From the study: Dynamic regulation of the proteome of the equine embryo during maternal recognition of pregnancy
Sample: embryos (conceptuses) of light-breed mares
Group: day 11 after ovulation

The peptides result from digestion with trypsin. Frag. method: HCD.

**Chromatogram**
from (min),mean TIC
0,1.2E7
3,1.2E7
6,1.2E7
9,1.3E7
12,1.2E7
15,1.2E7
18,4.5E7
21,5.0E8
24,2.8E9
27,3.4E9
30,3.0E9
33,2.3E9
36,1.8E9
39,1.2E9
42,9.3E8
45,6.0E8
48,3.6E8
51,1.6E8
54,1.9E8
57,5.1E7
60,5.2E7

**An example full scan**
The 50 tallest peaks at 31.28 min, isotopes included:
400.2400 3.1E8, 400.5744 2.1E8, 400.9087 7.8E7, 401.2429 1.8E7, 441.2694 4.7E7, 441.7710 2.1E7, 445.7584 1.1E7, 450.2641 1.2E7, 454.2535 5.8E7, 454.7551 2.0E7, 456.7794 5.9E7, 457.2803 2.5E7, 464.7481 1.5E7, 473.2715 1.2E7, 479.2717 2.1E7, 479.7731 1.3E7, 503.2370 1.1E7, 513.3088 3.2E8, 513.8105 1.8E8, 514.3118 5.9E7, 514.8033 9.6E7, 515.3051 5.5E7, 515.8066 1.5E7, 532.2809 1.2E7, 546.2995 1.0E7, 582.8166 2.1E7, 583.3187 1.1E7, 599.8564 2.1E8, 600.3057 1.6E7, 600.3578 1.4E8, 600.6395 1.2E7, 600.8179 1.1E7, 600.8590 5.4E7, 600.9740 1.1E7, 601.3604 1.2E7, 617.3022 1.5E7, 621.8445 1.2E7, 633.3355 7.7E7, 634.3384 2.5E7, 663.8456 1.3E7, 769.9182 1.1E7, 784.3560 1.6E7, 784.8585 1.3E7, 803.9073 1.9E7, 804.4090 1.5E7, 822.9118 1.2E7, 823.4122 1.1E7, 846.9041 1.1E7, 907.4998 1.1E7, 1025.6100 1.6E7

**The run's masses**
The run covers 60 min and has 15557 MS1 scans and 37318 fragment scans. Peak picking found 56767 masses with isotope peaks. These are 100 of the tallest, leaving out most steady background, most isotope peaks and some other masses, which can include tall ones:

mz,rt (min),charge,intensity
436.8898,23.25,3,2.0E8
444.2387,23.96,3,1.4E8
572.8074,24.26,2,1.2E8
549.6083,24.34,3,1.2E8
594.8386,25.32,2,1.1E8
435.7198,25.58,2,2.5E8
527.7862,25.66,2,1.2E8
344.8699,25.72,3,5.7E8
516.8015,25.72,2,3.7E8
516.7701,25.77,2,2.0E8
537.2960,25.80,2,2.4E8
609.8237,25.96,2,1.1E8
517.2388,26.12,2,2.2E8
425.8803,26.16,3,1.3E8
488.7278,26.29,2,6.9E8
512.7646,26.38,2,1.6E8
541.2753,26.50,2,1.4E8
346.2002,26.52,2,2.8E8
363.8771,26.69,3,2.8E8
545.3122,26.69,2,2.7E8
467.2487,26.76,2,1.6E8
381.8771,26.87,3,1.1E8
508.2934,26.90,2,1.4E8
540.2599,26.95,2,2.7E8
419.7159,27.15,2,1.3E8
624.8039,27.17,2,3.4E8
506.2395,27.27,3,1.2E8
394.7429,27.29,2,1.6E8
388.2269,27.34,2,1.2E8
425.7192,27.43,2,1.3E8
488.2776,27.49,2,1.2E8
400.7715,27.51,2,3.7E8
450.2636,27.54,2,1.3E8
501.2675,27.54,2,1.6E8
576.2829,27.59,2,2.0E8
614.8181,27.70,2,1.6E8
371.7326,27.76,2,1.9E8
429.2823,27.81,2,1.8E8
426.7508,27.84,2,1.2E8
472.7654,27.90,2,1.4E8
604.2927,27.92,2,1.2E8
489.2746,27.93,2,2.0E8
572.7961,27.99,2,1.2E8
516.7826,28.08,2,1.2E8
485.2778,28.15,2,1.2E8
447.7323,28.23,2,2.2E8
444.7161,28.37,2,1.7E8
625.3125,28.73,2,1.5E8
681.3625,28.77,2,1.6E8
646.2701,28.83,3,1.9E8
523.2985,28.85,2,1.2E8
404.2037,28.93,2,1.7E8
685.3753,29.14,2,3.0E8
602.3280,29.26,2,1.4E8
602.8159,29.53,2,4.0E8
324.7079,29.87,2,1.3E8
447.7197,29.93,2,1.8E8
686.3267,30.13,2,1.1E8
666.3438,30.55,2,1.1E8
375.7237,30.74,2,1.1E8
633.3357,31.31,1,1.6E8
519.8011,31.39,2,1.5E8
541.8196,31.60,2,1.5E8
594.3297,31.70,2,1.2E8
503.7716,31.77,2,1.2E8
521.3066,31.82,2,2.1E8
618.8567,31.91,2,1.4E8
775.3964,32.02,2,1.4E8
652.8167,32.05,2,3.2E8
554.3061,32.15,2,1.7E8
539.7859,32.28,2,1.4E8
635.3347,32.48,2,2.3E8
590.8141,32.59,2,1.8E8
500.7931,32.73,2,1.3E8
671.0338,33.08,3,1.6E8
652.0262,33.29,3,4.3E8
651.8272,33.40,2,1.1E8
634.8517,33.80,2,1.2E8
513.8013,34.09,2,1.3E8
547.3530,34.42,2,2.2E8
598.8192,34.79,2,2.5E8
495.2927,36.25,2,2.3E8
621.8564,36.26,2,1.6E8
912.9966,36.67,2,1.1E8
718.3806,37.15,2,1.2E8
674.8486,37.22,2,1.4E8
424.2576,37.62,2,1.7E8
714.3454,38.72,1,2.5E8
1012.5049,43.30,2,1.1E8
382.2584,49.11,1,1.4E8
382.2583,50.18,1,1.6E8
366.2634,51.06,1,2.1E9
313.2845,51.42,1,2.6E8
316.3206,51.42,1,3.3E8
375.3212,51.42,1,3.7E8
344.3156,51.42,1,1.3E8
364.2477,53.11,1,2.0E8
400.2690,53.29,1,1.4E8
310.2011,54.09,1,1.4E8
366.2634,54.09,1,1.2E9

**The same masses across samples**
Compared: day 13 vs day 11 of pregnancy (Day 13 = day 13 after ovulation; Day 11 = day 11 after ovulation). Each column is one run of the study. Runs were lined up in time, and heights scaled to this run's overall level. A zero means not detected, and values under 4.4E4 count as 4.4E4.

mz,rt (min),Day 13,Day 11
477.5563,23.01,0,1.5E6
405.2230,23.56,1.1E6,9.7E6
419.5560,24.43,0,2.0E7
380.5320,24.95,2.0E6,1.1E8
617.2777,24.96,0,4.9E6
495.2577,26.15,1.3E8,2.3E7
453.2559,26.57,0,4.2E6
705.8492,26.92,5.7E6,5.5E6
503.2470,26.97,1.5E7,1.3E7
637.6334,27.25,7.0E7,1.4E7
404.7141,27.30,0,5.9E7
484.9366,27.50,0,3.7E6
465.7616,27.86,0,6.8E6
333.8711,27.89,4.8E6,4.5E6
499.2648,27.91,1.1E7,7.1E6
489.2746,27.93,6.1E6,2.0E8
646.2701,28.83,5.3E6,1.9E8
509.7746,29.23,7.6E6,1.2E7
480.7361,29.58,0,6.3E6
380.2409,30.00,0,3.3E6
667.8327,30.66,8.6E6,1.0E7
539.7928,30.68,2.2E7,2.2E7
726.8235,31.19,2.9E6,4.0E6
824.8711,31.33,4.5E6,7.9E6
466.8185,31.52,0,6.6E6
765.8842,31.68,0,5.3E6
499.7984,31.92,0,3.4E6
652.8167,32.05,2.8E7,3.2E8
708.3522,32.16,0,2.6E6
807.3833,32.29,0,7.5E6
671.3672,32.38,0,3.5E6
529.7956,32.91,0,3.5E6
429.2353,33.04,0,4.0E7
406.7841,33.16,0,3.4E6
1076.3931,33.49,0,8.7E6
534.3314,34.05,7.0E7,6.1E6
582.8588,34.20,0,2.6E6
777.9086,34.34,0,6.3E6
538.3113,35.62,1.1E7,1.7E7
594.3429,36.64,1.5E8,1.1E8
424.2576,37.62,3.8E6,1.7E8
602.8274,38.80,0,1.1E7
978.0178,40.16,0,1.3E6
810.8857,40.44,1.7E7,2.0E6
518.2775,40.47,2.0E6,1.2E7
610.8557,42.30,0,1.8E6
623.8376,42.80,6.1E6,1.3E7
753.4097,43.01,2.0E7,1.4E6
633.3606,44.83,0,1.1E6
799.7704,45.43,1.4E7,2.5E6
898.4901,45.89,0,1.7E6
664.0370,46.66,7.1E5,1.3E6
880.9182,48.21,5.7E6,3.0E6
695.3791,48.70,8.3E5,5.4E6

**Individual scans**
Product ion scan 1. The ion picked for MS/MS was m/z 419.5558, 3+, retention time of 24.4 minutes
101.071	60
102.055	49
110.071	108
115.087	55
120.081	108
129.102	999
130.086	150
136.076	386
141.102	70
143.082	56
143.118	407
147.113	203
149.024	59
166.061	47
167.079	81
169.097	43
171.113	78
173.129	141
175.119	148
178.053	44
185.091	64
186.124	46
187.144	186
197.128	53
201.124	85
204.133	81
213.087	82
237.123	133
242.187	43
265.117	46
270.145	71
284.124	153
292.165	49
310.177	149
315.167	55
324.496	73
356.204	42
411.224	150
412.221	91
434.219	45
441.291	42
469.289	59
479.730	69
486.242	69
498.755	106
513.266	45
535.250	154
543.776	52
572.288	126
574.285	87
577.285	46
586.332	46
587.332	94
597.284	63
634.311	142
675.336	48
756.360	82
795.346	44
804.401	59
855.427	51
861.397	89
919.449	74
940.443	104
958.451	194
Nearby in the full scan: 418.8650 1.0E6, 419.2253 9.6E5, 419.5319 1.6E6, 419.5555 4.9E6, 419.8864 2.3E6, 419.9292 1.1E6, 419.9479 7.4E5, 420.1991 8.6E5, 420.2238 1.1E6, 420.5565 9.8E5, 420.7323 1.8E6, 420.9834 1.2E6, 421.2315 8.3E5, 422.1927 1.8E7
Call: AVKPGETYTYK
Posterior probability: 0.99
Other contenders: none
From: Coagulation factor V (F5, F7DZ01)
Peak assignments: 102.055 (imm. E) | 129.102 (y(1)-H2O) | 130.086 (y(1)-NH3) | 136.076 (imm. Y) | 141.102 (b(3)-H2O²⁺) | 143.118 (a(2)) | 147.113 (y(1)) | 171.113 (b(2)) | 284.124 (PGE internal) | 292.165 (y(2)-H2O) | 310.177 (y(2)) | 411.224 (y(3)) | 412.221 (KPGE internal) | 479.730 (y(8)²⁺) | 543.776 (y(9)²⁺) | 574.285 (y(4)) | 675.336 (y(5)) | 861.397 (y(7)) | 940.443 (y(8)-H2O) | 958.451 (y(8))

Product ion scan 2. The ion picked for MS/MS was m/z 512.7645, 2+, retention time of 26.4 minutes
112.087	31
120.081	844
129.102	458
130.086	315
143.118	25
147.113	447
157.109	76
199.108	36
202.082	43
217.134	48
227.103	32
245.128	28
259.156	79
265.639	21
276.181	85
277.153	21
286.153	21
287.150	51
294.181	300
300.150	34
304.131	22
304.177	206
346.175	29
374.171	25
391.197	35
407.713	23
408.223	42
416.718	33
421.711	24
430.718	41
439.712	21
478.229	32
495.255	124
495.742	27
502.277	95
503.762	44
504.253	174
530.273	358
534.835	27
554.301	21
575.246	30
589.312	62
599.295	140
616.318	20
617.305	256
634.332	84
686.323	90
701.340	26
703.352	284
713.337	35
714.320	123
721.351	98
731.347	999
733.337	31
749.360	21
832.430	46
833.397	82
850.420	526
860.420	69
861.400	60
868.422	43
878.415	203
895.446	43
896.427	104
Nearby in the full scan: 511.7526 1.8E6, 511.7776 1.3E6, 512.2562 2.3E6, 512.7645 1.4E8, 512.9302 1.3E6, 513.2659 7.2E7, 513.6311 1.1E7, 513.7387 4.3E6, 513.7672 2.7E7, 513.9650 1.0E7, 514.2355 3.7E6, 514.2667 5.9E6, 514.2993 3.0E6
Call: RFPESNFK
Posterior probability: 0.99
Other contenders: none
From: Uncharacterized protein (LOC102148236, A0A9L0RG39)
Peak assignments: 112.087 (imm. R-NH3) | 120.081 (imm. F) | 129.102 (y(1)-H2O) | 130.086 (y(1)-NH3) | 147.113 (y(1)) | 199.108 (PE-CO internal) | 202.082 (SN internal) | 217.134 (FP-CO internal) | 227.103 (PE internal) | 245.128 (FP internal) | 265.639 (b(4)²⁺) | 276.181 (a(2)) | 277.153 (y(2)-NH3) | 287.150 (b(2)-NH3) | 294.181 (y(2)) | 300.150 (b(5)-H2O²⁺) | 304.177 (b(2)) | 374.171 (FPE internal) | 391.197 (y(3)-NH3) | 408.223 (y(3)) | 439.712 (b(7)²⁺) | 478.229 (y(4)-NH3) | 495.255 (y(4)) | 502.277 (a(4)) | 503.762 (p-H2O²⁺) | 504.253 (p-NH3²⁺) | 530.273 (b(4)) | 575.246 (PESNF internal) | 589.312 (a(5)) | 599.295 (b(5)-H2O) | 617.305 (b(5)) | 703.352 (a(6)) | 713.337 (b(6)-H2O) | 714.320 (b(6)-NH3) | 721.351 (y(6)) | 731.347 (b(6)) | 850.420 (a(7)) | 868.422 (y(7)) | 878.415 (b(7))

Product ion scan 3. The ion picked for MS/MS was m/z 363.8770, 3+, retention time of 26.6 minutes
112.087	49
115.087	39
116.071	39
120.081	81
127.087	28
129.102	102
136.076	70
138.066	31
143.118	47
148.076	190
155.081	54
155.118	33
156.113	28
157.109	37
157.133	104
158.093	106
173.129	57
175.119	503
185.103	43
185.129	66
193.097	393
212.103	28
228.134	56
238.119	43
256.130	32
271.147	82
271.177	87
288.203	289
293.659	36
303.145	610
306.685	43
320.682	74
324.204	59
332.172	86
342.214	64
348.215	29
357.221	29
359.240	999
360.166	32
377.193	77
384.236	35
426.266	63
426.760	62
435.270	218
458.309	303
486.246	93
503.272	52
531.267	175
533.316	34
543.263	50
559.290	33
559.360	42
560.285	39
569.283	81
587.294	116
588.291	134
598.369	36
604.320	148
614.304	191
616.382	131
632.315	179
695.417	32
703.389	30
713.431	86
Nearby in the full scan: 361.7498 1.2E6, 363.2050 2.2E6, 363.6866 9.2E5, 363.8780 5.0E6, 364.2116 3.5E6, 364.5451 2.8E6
Call: [+57.0215]-YRPGTVALR
Posterior probability: 0.90
Other contenders: none
From: Histone H3 (H3-3B, A0A9R1SHG0)
Peak assignments: 112.087 (imm. R-NH3) | 127.087 (PG-CO internal) | 136.076 (imm. Y) | 155.081 (PG internal) | 157.109 (y(1)-H2O) | 157.133 (AL-CO internal) | 158.093 (y(1)-NH3) | 175.119 (y(1)) | 185.129 (AL internal) | 193.097 (a(1)) | 238.119 (PGT-H2O internal) | 256.130 (PGT internal) | 271.177 (y(2)-NH3) | 288.203 (y(2)) | 342.214 (y(3)-NH3) | 348.215 (y(7)-H2O²⁺) | 357.221 (y(7)²⁺) | 359.240 (y(3)) | 360.166 (b(2)-NH3) | 377.193 (b(2)) | 426.266 (y(8)-H2O²⁺) | 426.760 (y(8)-NH3²⁺) | 435.270 (y(8)²⁺) | 458.309 (y(4)) | 503.272 (a(4)) | 531.267 (b(4)) | 559.360 (y(5)) | 598.369 (y(6)-H2O) | 604.320 (a(5)) | 614.304 (b(5)-H2O) | 616.382 (y(6)) | 632.315 (b(5)) | 695.417 (y(7)-H2O) | 713.431 (y(7))

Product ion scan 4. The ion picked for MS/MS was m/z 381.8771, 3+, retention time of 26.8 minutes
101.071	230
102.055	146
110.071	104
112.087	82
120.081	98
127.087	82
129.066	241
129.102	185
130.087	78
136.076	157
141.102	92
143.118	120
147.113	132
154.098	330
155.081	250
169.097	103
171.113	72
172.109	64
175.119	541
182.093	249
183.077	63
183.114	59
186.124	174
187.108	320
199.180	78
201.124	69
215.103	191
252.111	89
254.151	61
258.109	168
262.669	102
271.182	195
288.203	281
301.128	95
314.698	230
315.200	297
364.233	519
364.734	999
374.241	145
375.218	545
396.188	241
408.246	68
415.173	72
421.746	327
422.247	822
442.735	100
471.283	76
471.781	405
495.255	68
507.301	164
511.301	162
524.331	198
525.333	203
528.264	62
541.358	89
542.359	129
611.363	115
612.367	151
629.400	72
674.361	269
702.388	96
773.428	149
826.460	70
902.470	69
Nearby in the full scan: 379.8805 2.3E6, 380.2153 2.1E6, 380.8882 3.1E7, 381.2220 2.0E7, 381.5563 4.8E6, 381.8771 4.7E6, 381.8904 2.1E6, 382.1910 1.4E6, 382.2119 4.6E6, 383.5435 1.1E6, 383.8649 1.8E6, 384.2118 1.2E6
Call: IGAEVYHNLK
Posterior probability: 0.90
Other contenders: none
From: phosphopyruvate hydratase (ENO1, A0A3Q2IEM4)
Peak assignments: 102.055 (imm. E) | 110.071 (imm. H) | 129.102 (y(1)-H2O) | 130.087 (y(1)-NH3) | 136.076 (imm. Y) | 143.118 (a(2)) | 147.113 (y(1)) | 171.113 (b(2)) | 374.241 (y(3)) | 442.735 (y(7)-H2O²⁺) | 511.301 (y(4)) | 674.361 (y(5)) | 773.428 (y(6)) | 902.470 (y(7))

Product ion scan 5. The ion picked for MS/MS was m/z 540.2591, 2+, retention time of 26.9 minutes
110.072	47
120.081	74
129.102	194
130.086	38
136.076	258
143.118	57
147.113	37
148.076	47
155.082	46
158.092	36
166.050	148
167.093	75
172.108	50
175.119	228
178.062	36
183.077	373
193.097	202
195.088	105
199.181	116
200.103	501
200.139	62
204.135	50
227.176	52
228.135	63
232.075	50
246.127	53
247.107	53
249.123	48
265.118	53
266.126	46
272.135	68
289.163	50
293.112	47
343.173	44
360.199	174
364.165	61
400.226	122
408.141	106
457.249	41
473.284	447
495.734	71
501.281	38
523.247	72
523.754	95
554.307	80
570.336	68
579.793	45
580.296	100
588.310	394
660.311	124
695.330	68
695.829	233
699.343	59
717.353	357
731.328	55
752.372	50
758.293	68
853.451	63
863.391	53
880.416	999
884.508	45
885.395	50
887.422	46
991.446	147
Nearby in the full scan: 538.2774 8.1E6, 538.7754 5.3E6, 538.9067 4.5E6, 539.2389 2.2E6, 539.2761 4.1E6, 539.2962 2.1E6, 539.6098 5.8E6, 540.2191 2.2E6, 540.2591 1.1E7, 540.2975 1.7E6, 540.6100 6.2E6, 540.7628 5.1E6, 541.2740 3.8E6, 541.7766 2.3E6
Call: AQYEDIANR
Posterior probability: 0.99
Other contenders: none
From: Keratin, type II cytoskeletal 8 (KRT8, F6WKL7) (or a close relative)
Peak assignments: 136.076 (imm. Y) | 158.092 (y(1)-NH3) | 172.108 (a(2)) | 175.119 (y(1)) | 183.077 (b(2)-NH3) | 200.103 (b(2)) | 265.118 (YE-CO internal) | 272.135 (y(2)-NH3) | 289.163 (y(2)) | 293.112 (YE internal) | 343.173 (y(3)-NH3) | 360.199 (y(3)) | 408.141 (YED internal) | 473.284 (y(4)) | 495.734 (y(8)-H2O²⁺) | 588.310 (y(5)) | 699.343 (y(6)-H2O) | 717.353 (y(6)) | 863.391 (y(7)-NH3) | 880.416 (y(7)) | 991.446 (y(8)-NH3)

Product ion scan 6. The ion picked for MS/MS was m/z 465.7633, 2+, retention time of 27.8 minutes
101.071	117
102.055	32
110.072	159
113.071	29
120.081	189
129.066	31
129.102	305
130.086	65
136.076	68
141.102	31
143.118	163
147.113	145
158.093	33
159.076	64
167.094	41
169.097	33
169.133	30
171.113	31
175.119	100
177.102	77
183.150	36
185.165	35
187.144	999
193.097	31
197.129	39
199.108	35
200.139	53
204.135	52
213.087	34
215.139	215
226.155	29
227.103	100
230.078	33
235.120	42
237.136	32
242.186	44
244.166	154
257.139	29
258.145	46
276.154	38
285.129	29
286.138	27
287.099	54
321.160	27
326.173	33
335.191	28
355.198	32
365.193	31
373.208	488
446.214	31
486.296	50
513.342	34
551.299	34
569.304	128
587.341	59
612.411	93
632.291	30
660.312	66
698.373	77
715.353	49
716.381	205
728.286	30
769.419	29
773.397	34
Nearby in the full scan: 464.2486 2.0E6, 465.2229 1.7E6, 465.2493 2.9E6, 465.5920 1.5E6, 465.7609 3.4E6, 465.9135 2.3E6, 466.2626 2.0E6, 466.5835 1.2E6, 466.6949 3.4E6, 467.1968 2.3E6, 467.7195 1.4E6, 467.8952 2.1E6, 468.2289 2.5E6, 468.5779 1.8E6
Call: TLETLPEK
Posterior probability: 0.99
Other contenders: none
From: hydroxymethylbilane synthase (HMBS, A0A3Q2H2I1)
Peak assignments: 102.055 (imm. E) | 129.102 (y(1)-H2O) | 130.086 (y(1)-NH3) | 147.113 (y(1)) | 187.144 (a(2)) | 197.129 (b(2)-H2O) | 199.108 (PE-CO internal) | 215.139 (b(2)) | 227.103 (PE internal) | 258.145 (y(2)-H2O) | 276.154 (y(2)) | 326.173 (b(3)-H2O) | 355.198 (y(3)-H2O) | 373.208 (y(3)) | 486.296 (y(4)) | 587.341 (y(5)) | 698.373 (y(6)-H2O) | 716.381 (y(6))

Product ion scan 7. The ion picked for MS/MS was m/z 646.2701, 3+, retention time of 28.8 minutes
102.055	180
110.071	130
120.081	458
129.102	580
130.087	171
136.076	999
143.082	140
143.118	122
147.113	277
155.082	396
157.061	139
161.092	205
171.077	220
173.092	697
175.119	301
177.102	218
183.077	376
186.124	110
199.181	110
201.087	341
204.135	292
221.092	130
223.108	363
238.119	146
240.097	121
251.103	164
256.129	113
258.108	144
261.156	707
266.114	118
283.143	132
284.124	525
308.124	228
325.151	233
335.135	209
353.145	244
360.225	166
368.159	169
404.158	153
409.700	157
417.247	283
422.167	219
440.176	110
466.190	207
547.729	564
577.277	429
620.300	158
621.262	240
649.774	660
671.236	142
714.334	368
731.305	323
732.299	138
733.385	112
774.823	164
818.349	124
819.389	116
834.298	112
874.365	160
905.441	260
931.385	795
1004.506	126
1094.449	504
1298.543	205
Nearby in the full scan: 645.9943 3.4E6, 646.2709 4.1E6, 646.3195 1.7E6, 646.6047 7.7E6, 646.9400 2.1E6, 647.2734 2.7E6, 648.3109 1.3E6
Call: EATSSYGFYGC[+57.0215]HC[+57.0215]GVGGK
Posterior probability: 0.99
Other contenders: none
From: Phospholipase A2 (PLA2G2A, A0A9L0RFD9)
Peak assignments: 102.055 (a(1)) | 110.071 (imm. H) | 120.081 (imm. F) | 129.102 (y(1)-H2O) | 130.087 (y(1)-NH3) | 136.076 (imm. Y) | 147.113 (y(1)) | 173.092 (a(2)) | 183.077 (b(2)-H2O) | 186.124 (y(2)-H2O) | 201.087 (b(2)) | 204.135 (y(2)) | 221.092 (YG internal) | 223.108 (SY-CO internal) | 251.103 (SY internal) | 261.156 (y(3)) | 284.124 (b(3)-H2O) | 308.124 (SYG internal) | 360.225 (y(4)) | 368.159 (YGF internal) | 417.247 (y(5)) | 547.729 (y(10)²⁺) | 577.277 (y(6)) | 621.262 (y(11)²⁺) | 649.774 (y(12)²⁺) | 714.334 (y(7)) | 731.305 (y(13)²⁺) | 774.823 (y(14)²⁺) | 874.365 (y(8)) | 931.385 (y(9)) | 1094.449 (y(10)) | 1298.543 (y(12))

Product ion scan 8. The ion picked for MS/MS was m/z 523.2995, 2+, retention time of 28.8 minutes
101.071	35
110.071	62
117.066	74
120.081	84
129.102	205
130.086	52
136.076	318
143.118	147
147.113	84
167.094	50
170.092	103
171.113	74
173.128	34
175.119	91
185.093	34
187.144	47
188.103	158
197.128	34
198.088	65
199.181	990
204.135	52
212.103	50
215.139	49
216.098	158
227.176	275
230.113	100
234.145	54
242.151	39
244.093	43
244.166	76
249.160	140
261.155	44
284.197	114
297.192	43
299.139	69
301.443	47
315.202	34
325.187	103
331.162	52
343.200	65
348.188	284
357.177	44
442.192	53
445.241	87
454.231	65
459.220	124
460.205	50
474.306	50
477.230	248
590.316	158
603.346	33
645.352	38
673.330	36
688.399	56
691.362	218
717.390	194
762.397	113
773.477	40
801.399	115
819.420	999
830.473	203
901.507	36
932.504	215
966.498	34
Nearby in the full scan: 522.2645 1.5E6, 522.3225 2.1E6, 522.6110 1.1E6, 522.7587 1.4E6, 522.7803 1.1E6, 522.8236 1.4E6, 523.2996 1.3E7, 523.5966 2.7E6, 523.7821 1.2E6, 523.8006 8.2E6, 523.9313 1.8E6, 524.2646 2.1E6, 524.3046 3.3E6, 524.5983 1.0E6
Call: ILGATIENSK
Posterior probability: 0.99
Other contenders: none
From: Keratin, type I cytoskeletal 19 (A0A3Q2L5E0) (or a close relative)
Peak assignments: 129.102 (y(1)-H2O) | 130.086 (y(1)-NH3) | 143.118 (LG-CO internal) | 147.113 (y(1)) | 171.113 (LG internal) | 187.144 (TI-CO internal) | 197.128 (TI-H2O internal) | 199.181 (a(2)) | 212.103 (GAT-H2O internal) | 215.139 (TI internal) | 216.098 (EN-CO internal) | 227.176 (b(2)) | 230.113 (GAT internal) | 234.145 (y(2)) | 242.151 (LGA internal) | 244.093 (EN internal) | 284.197 (b(3)) | 331.162 (y(3)-NH3) | 343.200 (LGAT internal) | 348.188 (y(3)) | 357.177 (IEN internal) | 459.220 (y(4)-H2O) | 460.205 (y(4)-NH3) | 477.230 (y(4)) | 590.316 (y(5)) | 691.362 (y(6)) | 762.397 (y(7)) | 819.420 (y(8)) | 932.504 (y(9))

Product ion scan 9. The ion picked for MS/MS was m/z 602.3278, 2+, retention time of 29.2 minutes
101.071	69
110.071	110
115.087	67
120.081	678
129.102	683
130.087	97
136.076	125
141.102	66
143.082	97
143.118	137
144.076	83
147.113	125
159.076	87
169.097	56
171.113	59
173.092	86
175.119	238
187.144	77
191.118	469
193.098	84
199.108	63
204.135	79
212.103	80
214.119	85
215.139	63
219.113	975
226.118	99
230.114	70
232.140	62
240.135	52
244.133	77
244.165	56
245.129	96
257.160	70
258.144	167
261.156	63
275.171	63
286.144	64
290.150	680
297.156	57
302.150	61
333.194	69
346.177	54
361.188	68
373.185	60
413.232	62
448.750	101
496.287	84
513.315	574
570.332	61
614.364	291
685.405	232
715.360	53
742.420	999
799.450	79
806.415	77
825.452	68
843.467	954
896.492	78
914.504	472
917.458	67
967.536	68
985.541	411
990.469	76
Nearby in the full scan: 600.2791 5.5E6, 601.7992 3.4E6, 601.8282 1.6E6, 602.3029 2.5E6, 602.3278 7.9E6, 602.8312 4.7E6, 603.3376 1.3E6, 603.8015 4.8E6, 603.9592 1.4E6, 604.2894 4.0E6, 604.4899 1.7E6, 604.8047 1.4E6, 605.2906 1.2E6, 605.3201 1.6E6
Call: FAAATGATPIAGR
Posterior probability: 0.99
Other contenders: none
From: Small ribosomal subunit protein uS2 (RPSA, B8K1X7)
Peak assignments: 115.087 (AA-CO internal) | 120.081 (imm. F) | 143.082 (AA internal) | 159.076 (TG internal) | 171.113 (TP-CO internal) | 173.092 (AT internal) | 175.119 (y(1)) | 191.118 (a(2)) | 199.108 (TP internal) | 212.103 (ATG-H2O internal) | 214.119 (AAA internal) | 219.113 (b(2)) | 230.114 (ATG internal) | 232.140 (y(2)) | 290.150 (b(3)) | 333.194 (a(4)) | 361.188 (b(4)) | 413.232 (y(9)-H2O²⁺) | 448.750 (y(10)-H2O²⁺) | 496.287 (y(5)-NH3) | 513.315 (y(5)) | 614.364 (y(6)) | 685.405 (y(7)) | 742.420 (y(8)) | 825.452 (y(9)-H2O) | 843.467 (y(9)) | 896.492 (y(10)-H2O) | 914.504 (y(10)) | 967.536 (y(11)-H2O) | 985.541 (y(11))

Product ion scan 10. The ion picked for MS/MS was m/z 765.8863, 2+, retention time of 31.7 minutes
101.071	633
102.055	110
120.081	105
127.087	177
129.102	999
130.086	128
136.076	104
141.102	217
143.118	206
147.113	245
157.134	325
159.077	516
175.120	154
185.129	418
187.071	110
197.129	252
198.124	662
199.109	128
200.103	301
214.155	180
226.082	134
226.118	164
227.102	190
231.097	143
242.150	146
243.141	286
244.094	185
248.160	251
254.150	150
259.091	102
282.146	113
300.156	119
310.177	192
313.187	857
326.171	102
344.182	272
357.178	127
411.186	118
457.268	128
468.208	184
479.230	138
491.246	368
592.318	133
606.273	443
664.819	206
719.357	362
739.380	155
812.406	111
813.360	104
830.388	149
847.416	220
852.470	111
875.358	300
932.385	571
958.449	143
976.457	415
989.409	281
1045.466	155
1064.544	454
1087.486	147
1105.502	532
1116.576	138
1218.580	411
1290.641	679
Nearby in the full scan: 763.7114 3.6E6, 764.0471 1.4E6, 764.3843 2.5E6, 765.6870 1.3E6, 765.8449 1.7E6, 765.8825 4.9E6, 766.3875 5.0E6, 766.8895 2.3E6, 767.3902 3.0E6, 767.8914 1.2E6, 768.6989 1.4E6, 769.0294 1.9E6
Call: IAQLEEQLDNETK
Posterior probability: 0.99
Other contenders: none
From: Myosin-9 (MYH9, F6X485)
Peak assignments: 101.071 (imm. Q) | 102.055 (imm. E) | 129.102 (y(1)-H2O) | 130.086 (y(1)-NH3) | 147.113 (y(1)) | 157.134 (a(2)) | 185.129 (b(2)) | 248.160 (y(2)) | 313.187 (b(3)) | 357.178 (QLD internal) | 491.246 (y(4)) | 606.273 (y(5)) | 664.819 (y(11)-H2O²⁺) | 719.357 (y(6)) | 830.388 (y(7)-NH3) | 847.416 (y(7)) | 958.449 (y(8)-H2O) | 976.457 (y(8)) | 1087.486 (y(9)-H2O) | 1105.502 (y(9)) | 1218.580 (y(10))

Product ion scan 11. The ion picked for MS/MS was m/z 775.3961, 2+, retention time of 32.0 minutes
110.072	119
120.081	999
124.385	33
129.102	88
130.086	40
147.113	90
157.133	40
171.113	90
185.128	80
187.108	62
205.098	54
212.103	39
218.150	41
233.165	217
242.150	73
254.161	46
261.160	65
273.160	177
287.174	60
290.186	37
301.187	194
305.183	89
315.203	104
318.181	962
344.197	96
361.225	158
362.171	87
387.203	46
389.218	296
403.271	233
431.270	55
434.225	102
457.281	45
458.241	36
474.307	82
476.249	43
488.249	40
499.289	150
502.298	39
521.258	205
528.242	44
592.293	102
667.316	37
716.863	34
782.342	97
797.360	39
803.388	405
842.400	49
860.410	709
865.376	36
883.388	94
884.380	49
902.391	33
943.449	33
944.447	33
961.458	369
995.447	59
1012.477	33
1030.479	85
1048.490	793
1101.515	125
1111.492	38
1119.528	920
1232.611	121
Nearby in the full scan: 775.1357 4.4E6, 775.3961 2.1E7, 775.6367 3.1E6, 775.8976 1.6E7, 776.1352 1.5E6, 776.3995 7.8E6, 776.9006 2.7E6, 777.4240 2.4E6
Call: LGFIASTGPNASESAK
Posterior probability: 0.99
Other contenders: none
From: protein-glutamine gamma-glutamyltransferase (TGM3, F6YMM5)
Peak assignments: 120.081 (imm. F) | 129.102 (y(1)-H2O) | 130.086 (y(1)-NH3) | 147.113 (y(1)) | 157.133 (IA-CO internal) | 171.113 (b(2)) | 185.128 (IA internal) | 205.098 (GF internal) | 212.103 (PN internal) | 218.150 (y(2)) | 233.165 (FI-CO internal) | 261.160 (FI internal) | 287.174 (y(3)-H2O) | 290.186 (a(3)) | 305.183 (y(3)) | 318.181 (b(3)) | 389.218 (GFIA internal) | 403.271 (a(4)) | 431.270 (b(4)) | 434.225 (y(4)) | 474.307 (a(5)) | 502.298 (b(5)) | 521.258 (y(5)) | 592.293 (y(6)) | 803.388 (y(8)) | 842.400 (y(9)-H2O) | 860.410 (y(9)) | 943.449 (y(10)-H2O) | 944.447 (y(10)-H2O iso1) | 961.458 (y(10)) | 1030.479 (y(11)-H2O) | 1048.490 (y(11)) | 1101.515 (y(12)-H2O) | 1119.528 (y(12)) | 1232.611 (y(13))
Probably co-isolated: RPSPNDDTLDEGVGLVHSSTAAEHIPSPAK/4 at m/z 775.14, with 254.161 (b(2)) | 315.203 (y(3)) | 499.289 (y(5)) | 667.316 (b(6)) | 782.342 (b(7)) | 883.388 (b(8))

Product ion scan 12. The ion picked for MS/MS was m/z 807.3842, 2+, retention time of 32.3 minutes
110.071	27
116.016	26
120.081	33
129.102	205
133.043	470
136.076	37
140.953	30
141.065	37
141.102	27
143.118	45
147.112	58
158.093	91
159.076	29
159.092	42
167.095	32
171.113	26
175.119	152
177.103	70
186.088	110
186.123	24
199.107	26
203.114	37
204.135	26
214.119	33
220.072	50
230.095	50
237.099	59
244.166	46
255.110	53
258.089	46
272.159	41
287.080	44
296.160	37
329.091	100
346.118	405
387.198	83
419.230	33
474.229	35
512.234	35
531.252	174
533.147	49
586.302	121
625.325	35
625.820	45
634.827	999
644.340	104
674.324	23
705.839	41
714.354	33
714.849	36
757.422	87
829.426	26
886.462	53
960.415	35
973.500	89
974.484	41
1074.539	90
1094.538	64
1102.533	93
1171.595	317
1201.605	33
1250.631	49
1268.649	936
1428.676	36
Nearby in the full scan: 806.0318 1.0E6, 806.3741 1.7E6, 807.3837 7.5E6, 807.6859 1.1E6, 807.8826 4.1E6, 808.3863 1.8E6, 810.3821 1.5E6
Call: NAC[+57.0215]PPTSELLGSPDR
Posterior probability: 0.99
Other contenders: none
From: Glutathione peroxidase (GPX3, A0A9L0SW24)
Peak assignments: 133.043 (imm. C(cam)) | 143.118 (LG-CO internal) | 158.093 (a(2)) | 171.113 (LG internal) | 175.119 (y(1)) | 186.088 (b(2)) | 199.107 (PT internal) | 230.095 (C[+57.0215]P-CO internal) | 258.089 (C[+57.0215]P internal) | 296.160 (PPT internal) | 329.091 (b(3)-NH3) | 346.118 (b(3)) | 387.198 (y(3)) | 474.229 (y(4)) | 512.234 (PPTSE internal) | 531.252 (y(5)) | 586.302 (y(11)²⁺) | 625.820 (y(12)-H2O²⁺) | 634.827 (y(12)²⁺) | 644.340 (y(6)) | 705.839 (y(13)-H2O²⁺) | 714.849 (y(13)²⁺) | 757.422 (y(7)) | 886.462 (y(8)) | 973.500 (y(9)) | 1074.539 (y(10)) | 1171.595 (y(11)) | 1250.631 (y(12)-H2O) | 1268.649 (y(12)) | 1428.676 (y(13))

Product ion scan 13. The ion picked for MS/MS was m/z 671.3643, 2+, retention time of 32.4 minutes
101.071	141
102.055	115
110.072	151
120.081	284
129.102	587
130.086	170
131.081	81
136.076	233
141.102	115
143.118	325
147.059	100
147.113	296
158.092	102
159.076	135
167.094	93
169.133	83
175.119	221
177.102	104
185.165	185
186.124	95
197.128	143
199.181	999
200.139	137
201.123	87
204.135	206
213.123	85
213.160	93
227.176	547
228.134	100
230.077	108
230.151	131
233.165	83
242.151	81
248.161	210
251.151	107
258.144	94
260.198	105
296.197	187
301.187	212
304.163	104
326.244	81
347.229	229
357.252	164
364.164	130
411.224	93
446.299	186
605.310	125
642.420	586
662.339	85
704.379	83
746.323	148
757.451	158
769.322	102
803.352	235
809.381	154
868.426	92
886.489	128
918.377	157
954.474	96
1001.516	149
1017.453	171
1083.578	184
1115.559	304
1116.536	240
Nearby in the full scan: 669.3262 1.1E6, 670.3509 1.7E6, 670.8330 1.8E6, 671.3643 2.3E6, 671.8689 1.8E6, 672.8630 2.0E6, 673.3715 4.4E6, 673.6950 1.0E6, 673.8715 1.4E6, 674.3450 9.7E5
Call: LLNDEDPVVVTK
Posterior probability: 0.99
Other contenders: none
From: Junction plakoglobin (JUP, A0A5F5Q220)
Peak assignments: 102.055 (imm. E) | 129.102 (y(1)-H2O) | 130.086 (y(1)-NH3) | 147.113 (y(1)) | 199.181 (a(2)) | 227.176 (b(2)) | 230.151 (y(2)-H2O) | 248.161 (y(2)) | 296.197 (PVV internal) | 347.229 (y(3)) | 411.224 (DPVV internal) | 446.299 (y(4)) | 642.420 (y(6)) | 757.451 (y(7)) | 886.489 (y(8)) | 1001.516 (y(9)) | 1115.559 (y(10))

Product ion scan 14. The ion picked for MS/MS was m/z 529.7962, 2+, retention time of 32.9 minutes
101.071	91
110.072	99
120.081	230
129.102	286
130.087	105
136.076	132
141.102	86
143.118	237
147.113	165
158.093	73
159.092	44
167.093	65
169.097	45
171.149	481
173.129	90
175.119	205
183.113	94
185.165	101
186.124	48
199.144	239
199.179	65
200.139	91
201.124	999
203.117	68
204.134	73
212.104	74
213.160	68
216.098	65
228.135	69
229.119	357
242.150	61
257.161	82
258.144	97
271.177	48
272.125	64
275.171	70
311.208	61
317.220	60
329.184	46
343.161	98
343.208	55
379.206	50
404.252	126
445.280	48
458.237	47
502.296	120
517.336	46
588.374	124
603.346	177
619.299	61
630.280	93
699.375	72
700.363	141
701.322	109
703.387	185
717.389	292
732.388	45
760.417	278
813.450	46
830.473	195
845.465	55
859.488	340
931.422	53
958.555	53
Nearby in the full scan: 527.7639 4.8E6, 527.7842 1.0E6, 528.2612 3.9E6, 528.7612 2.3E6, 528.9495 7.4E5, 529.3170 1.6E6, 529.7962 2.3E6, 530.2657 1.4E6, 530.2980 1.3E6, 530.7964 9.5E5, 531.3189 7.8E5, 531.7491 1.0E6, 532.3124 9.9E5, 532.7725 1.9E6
Call: DLLNTGGLQK
Posterior probability: 0.99
Other contenders: none
From: Plakophilin-2 (PKP2, A0A3Q2GT10)
Peak assignments: 101.071 (imm. Q) | 129.102 (y(1)-H2O) | 130.087 (y(1)-NH3) | 147.113 (y(1)) | 201.124 (a(2)) | 216.098 (TGG internal) | 228.135 (GGL internal) | 229.119 (b(2)) | 257.161 (y(2)-H2O) | 258.144 (y(2)-NH3) | 275.171 (y(2)) | 329.184 (LNT internal) | 445.280 (y(4)) | 502.296 (y(5)) | 603.346 (y(6)) | 699.375 (y(7)-H2O) | 700.363 (y(7)-NH3) | 717.389 (y(7)) | 813.450 (y(8)-NH3) | 830.473 (y(8))

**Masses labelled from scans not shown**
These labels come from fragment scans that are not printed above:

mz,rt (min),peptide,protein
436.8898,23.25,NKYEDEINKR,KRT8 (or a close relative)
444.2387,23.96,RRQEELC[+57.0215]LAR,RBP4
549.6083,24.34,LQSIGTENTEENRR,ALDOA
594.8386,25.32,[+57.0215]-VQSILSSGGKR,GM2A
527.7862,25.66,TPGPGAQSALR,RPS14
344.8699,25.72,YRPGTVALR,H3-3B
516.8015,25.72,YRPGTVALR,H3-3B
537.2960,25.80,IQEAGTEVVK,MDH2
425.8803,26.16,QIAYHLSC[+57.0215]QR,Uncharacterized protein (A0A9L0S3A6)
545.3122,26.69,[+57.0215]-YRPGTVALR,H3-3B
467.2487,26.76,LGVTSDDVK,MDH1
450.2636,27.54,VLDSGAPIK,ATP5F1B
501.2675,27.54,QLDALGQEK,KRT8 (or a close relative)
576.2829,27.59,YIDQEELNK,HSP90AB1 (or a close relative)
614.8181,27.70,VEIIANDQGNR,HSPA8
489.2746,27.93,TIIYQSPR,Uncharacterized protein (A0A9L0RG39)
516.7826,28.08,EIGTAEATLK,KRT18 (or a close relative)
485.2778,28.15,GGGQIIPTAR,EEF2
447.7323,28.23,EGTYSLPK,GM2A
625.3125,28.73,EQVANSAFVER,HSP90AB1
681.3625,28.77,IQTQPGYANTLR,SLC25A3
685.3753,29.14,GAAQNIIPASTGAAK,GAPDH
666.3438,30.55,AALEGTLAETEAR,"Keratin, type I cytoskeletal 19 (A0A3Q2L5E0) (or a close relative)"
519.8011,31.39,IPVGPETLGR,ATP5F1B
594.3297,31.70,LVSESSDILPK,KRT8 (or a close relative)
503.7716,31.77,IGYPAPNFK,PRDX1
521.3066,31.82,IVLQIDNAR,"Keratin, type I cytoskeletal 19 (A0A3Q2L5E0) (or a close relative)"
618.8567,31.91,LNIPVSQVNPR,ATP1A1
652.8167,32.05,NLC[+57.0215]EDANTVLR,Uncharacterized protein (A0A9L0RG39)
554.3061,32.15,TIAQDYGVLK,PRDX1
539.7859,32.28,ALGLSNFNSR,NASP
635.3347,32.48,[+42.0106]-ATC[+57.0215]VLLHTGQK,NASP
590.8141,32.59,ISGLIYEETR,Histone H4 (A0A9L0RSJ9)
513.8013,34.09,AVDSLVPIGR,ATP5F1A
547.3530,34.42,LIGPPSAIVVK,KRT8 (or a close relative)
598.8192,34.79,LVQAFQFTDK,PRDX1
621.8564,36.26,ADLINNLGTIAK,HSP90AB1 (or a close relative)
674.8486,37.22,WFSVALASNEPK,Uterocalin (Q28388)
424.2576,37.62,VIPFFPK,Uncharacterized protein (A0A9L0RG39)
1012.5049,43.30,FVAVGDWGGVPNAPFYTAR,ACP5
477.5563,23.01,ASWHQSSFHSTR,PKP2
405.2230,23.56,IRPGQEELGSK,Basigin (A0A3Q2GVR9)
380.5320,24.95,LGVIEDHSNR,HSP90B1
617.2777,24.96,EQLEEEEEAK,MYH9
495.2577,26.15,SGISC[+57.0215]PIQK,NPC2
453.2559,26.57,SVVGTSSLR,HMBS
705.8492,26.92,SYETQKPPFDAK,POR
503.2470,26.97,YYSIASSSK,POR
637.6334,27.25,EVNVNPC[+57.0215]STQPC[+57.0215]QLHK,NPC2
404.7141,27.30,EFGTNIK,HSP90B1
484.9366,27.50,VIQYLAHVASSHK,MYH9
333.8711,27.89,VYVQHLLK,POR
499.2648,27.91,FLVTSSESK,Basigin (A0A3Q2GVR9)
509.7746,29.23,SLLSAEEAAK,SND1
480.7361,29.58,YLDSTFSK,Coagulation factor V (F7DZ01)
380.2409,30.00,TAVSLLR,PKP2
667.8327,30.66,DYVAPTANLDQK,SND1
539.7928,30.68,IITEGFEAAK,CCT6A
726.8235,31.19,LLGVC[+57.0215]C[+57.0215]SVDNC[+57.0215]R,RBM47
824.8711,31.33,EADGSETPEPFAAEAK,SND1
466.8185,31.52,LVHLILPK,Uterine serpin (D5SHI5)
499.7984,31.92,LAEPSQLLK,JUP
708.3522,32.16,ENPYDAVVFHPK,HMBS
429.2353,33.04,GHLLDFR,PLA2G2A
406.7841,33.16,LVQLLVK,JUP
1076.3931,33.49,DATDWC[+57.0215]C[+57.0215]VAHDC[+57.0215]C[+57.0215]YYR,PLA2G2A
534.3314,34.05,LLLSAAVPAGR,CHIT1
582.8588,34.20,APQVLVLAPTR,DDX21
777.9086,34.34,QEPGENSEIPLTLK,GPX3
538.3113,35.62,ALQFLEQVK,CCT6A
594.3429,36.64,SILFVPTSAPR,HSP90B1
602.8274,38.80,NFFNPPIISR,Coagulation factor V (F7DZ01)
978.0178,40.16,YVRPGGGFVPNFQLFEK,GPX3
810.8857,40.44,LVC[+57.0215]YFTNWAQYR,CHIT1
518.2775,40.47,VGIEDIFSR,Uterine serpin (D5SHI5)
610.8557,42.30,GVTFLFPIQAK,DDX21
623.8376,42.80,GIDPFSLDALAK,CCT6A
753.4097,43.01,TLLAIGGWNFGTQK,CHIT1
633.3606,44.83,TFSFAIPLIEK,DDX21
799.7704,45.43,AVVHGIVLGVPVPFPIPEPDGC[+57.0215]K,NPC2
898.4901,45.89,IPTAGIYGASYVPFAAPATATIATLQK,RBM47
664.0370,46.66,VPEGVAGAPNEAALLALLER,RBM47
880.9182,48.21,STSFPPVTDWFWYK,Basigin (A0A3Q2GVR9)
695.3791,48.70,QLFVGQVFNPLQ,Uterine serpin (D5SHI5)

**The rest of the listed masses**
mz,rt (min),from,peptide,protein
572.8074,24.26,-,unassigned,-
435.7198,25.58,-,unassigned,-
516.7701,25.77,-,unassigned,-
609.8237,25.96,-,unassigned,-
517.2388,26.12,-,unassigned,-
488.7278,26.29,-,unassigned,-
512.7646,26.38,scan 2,RFPESNFK,Uncharacterized protein (A0A9L0RG39)
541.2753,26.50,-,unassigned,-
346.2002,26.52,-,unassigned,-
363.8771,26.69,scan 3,[+57.0215]-YRPGTVALR,H3-3B
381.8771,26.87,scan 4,IGAEVYHNLK,ENO1
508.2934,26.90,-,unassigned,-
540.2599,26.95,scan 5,AQYEDIANR,KRT8 (or a close relative)
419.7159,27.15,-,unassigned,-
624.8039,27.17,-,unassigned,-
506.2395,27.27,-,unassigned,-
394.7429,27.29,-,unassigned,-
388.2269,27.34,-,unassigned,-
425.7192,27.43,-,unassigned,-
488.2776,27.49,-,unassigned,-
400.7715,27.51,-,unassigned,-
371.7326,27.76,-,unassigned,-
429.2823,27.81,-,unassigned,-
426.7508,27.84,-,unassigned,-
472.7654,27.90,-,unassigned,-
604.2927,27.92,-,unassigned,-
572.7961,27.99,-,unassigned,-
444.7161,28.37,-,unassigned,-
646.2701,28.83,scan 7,EATSSYGFYGC[+57.0215]HC[+57.0215]GVGGK,PLA2G2A
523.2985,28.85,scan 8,ILGATIENSK,"Keratin, type I cytoskeletal 19 (A0A3Q2L5E0) (or a close relative)"
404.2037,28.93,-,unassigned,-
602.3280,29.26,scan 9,FAAATGATPIAGR,RPSA
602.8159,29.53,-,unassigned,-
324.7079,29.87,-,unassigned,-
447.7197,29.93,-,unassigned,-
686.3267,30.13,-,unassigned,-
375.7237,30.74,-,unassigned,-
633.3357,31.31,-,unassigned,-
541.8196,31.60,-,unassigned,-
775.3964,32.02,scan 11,LGFIASTGPNASESAK,TGM3
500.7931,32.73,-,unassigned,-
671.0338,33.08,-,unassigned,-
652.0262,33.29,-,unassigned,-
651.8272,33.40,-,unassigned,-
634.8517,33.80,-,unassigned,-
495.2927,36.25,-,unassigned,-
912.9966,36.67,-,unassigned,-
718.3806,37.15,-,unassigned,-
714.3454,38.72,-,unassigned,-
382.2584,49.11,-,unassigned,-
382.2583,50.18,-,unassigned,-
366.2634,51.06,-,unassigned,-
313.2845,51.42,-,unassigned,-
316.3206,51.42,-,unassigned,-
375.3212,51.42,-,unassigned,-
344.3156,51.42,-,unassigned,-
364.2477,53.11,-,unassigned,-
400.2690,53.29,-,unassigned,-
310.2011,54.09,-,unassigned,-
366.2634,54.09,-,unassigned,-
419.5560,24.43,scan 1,AVKPGETYTYK,Coagulation factor V (F7DZ01)
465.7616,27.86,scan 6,TLETLPEK,HMBS
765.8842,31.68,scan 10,IAQLEEQLDNETK,MYH9
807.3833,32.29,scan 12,NAC[+57.0215]PPTSELLGSPDR,GPX3
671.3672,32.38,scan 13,LLNDEDPVVVTK,JUP
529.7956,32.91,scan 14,DLLNTGGLQK,PKP2

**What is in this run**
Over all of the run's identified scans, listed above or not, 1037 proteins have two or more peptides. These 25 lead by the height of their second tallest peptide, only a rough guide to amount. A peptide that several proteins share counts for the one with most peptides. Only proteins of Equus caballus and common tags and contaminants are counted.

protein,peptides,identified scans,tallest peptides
"Actin, cytoplasmic 1 (ACTB, P60708)",23,62,4.3E8 4.1E8 3.9E8
"Histone H3 (H3-3B, A0A9R1SHG0)",6,10,5.7E8 3.3E8 9.6E7
"Peroxiredoxin-1 (PRDX1, F6S6J4)",16,36,3.5E8 2.5E8 1.7E8
"Keratin, type II cytoskeletal 8 (KRT8, F6WKL7)",29,76,2.7E8 2.2E8 2.0E8
"Elongation factor 1-alpha 1 (EEF1A1, A2Q0Z0)",17,29,3.2E8 2.2E8 7.8E7
"Heat shock protein HSP 90-beta (HSP90AB1, Q9GKX8)",37,81,2.2E8 2.0E8 1.9E8
"Uncharacterized protein (LOC102148236, A0A9L0RG39)",15,42,3.2E8 2.0E8 1.7E8
Histone H4 (A0A9L0RSJ9),12,35,3.6E8 1.8E8 9.0E7
"Heat shock cognate 71 kDa protein (HSPA8, A2Q0Z1)",33,73,1.6E8 1.5E8 1.4E8
"Aldo-keto reductase family 1 member A1 (NASP, F7CBN0)",25,51,2.3E8 1.4E8 9.7E7
"H(+)-transporting two-sector ATPase (ATP5F1B, A0A9L0TKA3)",18,57,1.5E8 1.3E8 1.1E8
"Keratin, type I cytoskeletal 19 (A0A3Q2L5E0)",28,67,2.1E8 1.2E8 1.1E8
"Fructose-bisphosphate aldolase (ALDOA, A0A3Q2L254)",17,45,1.3E8 1.2E8 7.4E7
"Glyceraldehyde-3-phosphate dehydrogenase (GAPDH, A0A9L0SCR2)",16,35,3.0E8 1.2E8 8.8E7
"Malate dehydrogenase (MDH1, A0A9L0S5Z4)",10,19,1.6E8 1.2E8 6.4E7
"Endoplasmin (HSP90B1, A0A9L0T291)",29,49,1.1E8 1.1E8 7.7E7
"Tartrate-resistant acid phosphatase type 5 (ACP5, F6WFF6)",12,47,1.1E8 1.1E8 5.8E7
"GM2 activator protein (GM2A, Q3S4D6)",7,18,2.2E8 1.1E8 4.6E7
"Keratin 18 (KRT18, A0A9L0QY80)",23,45,1.2E8 1.0E8 9.9E7
"Histone H2B (H2AC8, A0A9L0R2L2)",9,15,3.7E8 1.0E8 1.0E8
H2A clustered histone 19 (A0A9L0RJJ9),7,13,3.0E8 1.0E8 9.8E7
"phosphopyruvate hydratase (ENO1, A0A3Q2IEM4)",22,49,1.1E8 8.6E7 7.5E7
"Malate dehydrogenase (MDH2, F6TYW4)",18,39,2.4E8 8.6E7 8.1E7
"Elongation factor 2 (EEF2, F6UUS3)",36,79,1.2E8 8.5E7 7.8E7
"ADP/ATP translocase (SLC25A5, F7BIR2)",14,22,1.0E8 8.1E7 6.0E7

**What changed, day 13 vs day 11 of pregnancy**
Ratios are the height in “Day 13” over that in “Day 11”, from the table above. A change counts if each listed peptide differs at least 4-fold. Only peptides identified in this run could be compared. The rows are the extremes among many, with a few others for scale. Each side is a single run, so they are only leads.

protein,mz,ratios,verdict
"Chitotriosidase-1 (CHIT1, F7AJP3)","534.3314, 810.8857, 753.4097","11, 8.5, 14",higher in Day 13
"NPC intracellular cholesterol transporter 2 (NPC2, F7CIW5)","495.2577, 637.6334, 799.7704","5.7, 5, 5.6",higher in Day 13
Basigin (A0A3Q2GVR9),"405.2230, 499.2648, 880.9182","0.11, 1.55, 1.9",no clear change
"NADPH--cytochrome P450 reductase (POR, A0A9L0S2P0)","503.2470, 705.8492, 333.8711","1.2, 1, 1.1",no clear change
"Chaperonin containing TCP1 subunit 6A (CCT6A, F7CG77)","539.7928, 538.3113, 623.8376","1, 0.65, 0.47",no clear change
"Staphylococcal nuclease domain-containing protein (SND1, F6PZ47)","509.7746, 667.8327, 824.8711","0.63, 0.86, 0.57",no clear change
"RNA-binding protein 47 (RBM47, F6SWR2)","726.8235, 898.4901, 664.0370","0.72, under 0.026, 0.55",no clear change
Uterine serpin (D5SHI5),"518.2775, 466.8185, 695.3791","0.17, under 0.0067, 0.15",lower in Day 13
"Uncharacterized protein (LOC102148236, A0A9L0RG39)","652.8167, 489.2746, 424.2576","0.087, 0.03, 0.022",lower in Day 13
"Nucleolar RNA helicase 2 (DDX21, A0A9L0S9Q4)","582.8588, 610.8557, 633.3606","under 0.017, under 0.024, under 0.04","lower in Day 13, where it was not detected"
"Endoplasmin (HSP90B1, A0A9L0T291)","594.3429, 380.5320, 404.7141","1.4, 0.018, under 0.00075",no clear change
"Plakophilin-2 (PKP2, A0A3Q2GT10)","529.7956, 380.2409, 477.5563","under 0.013, under 0.013, under 0.029","lower in Day 13, where it was not detected"
"Junction plakoglobin (JUP, A0A5F5Q220)","671.3672, 499.7984, 406.7841","under 0.013, under 0.013, under 0.013","lower in Day 13, where it was not detected"
"hydroxymethylbilane synthase (HMBS, A0A3Q2H2I1)","465.7616, 453.2559, 708.3522","under 0.0065, under 0.01, under 0.017","lower in Day 13, where it was not detected"
"Myosin-9 (MYH9, F6X485)","765.8842, 617.2777, 484.9366","under 0.0083, under 0.009, under 0.012","lower in Day 13, where it was not detected"
"Glutathione peroxidase (GPX3, A0A9L0SW24)","807.3833, 777.9086, 978.0178","under 0.0059, under 0.007, under 0.034","lower in Day 13, where it was not detected"
"Phospholipase A2 (PLA2G2A, A0A9L0RFD9)","646.2701, 429.2353, 1076.3931","0.028, under 0.0011, under 0.0051",lower in Day 13
"Coagulation factor V (F5, F7DZ01)","419.5560, 602.8274, 480.7361","under 0.0022, under 0.004, under 0.007","lower in Day 13, where it was not detected"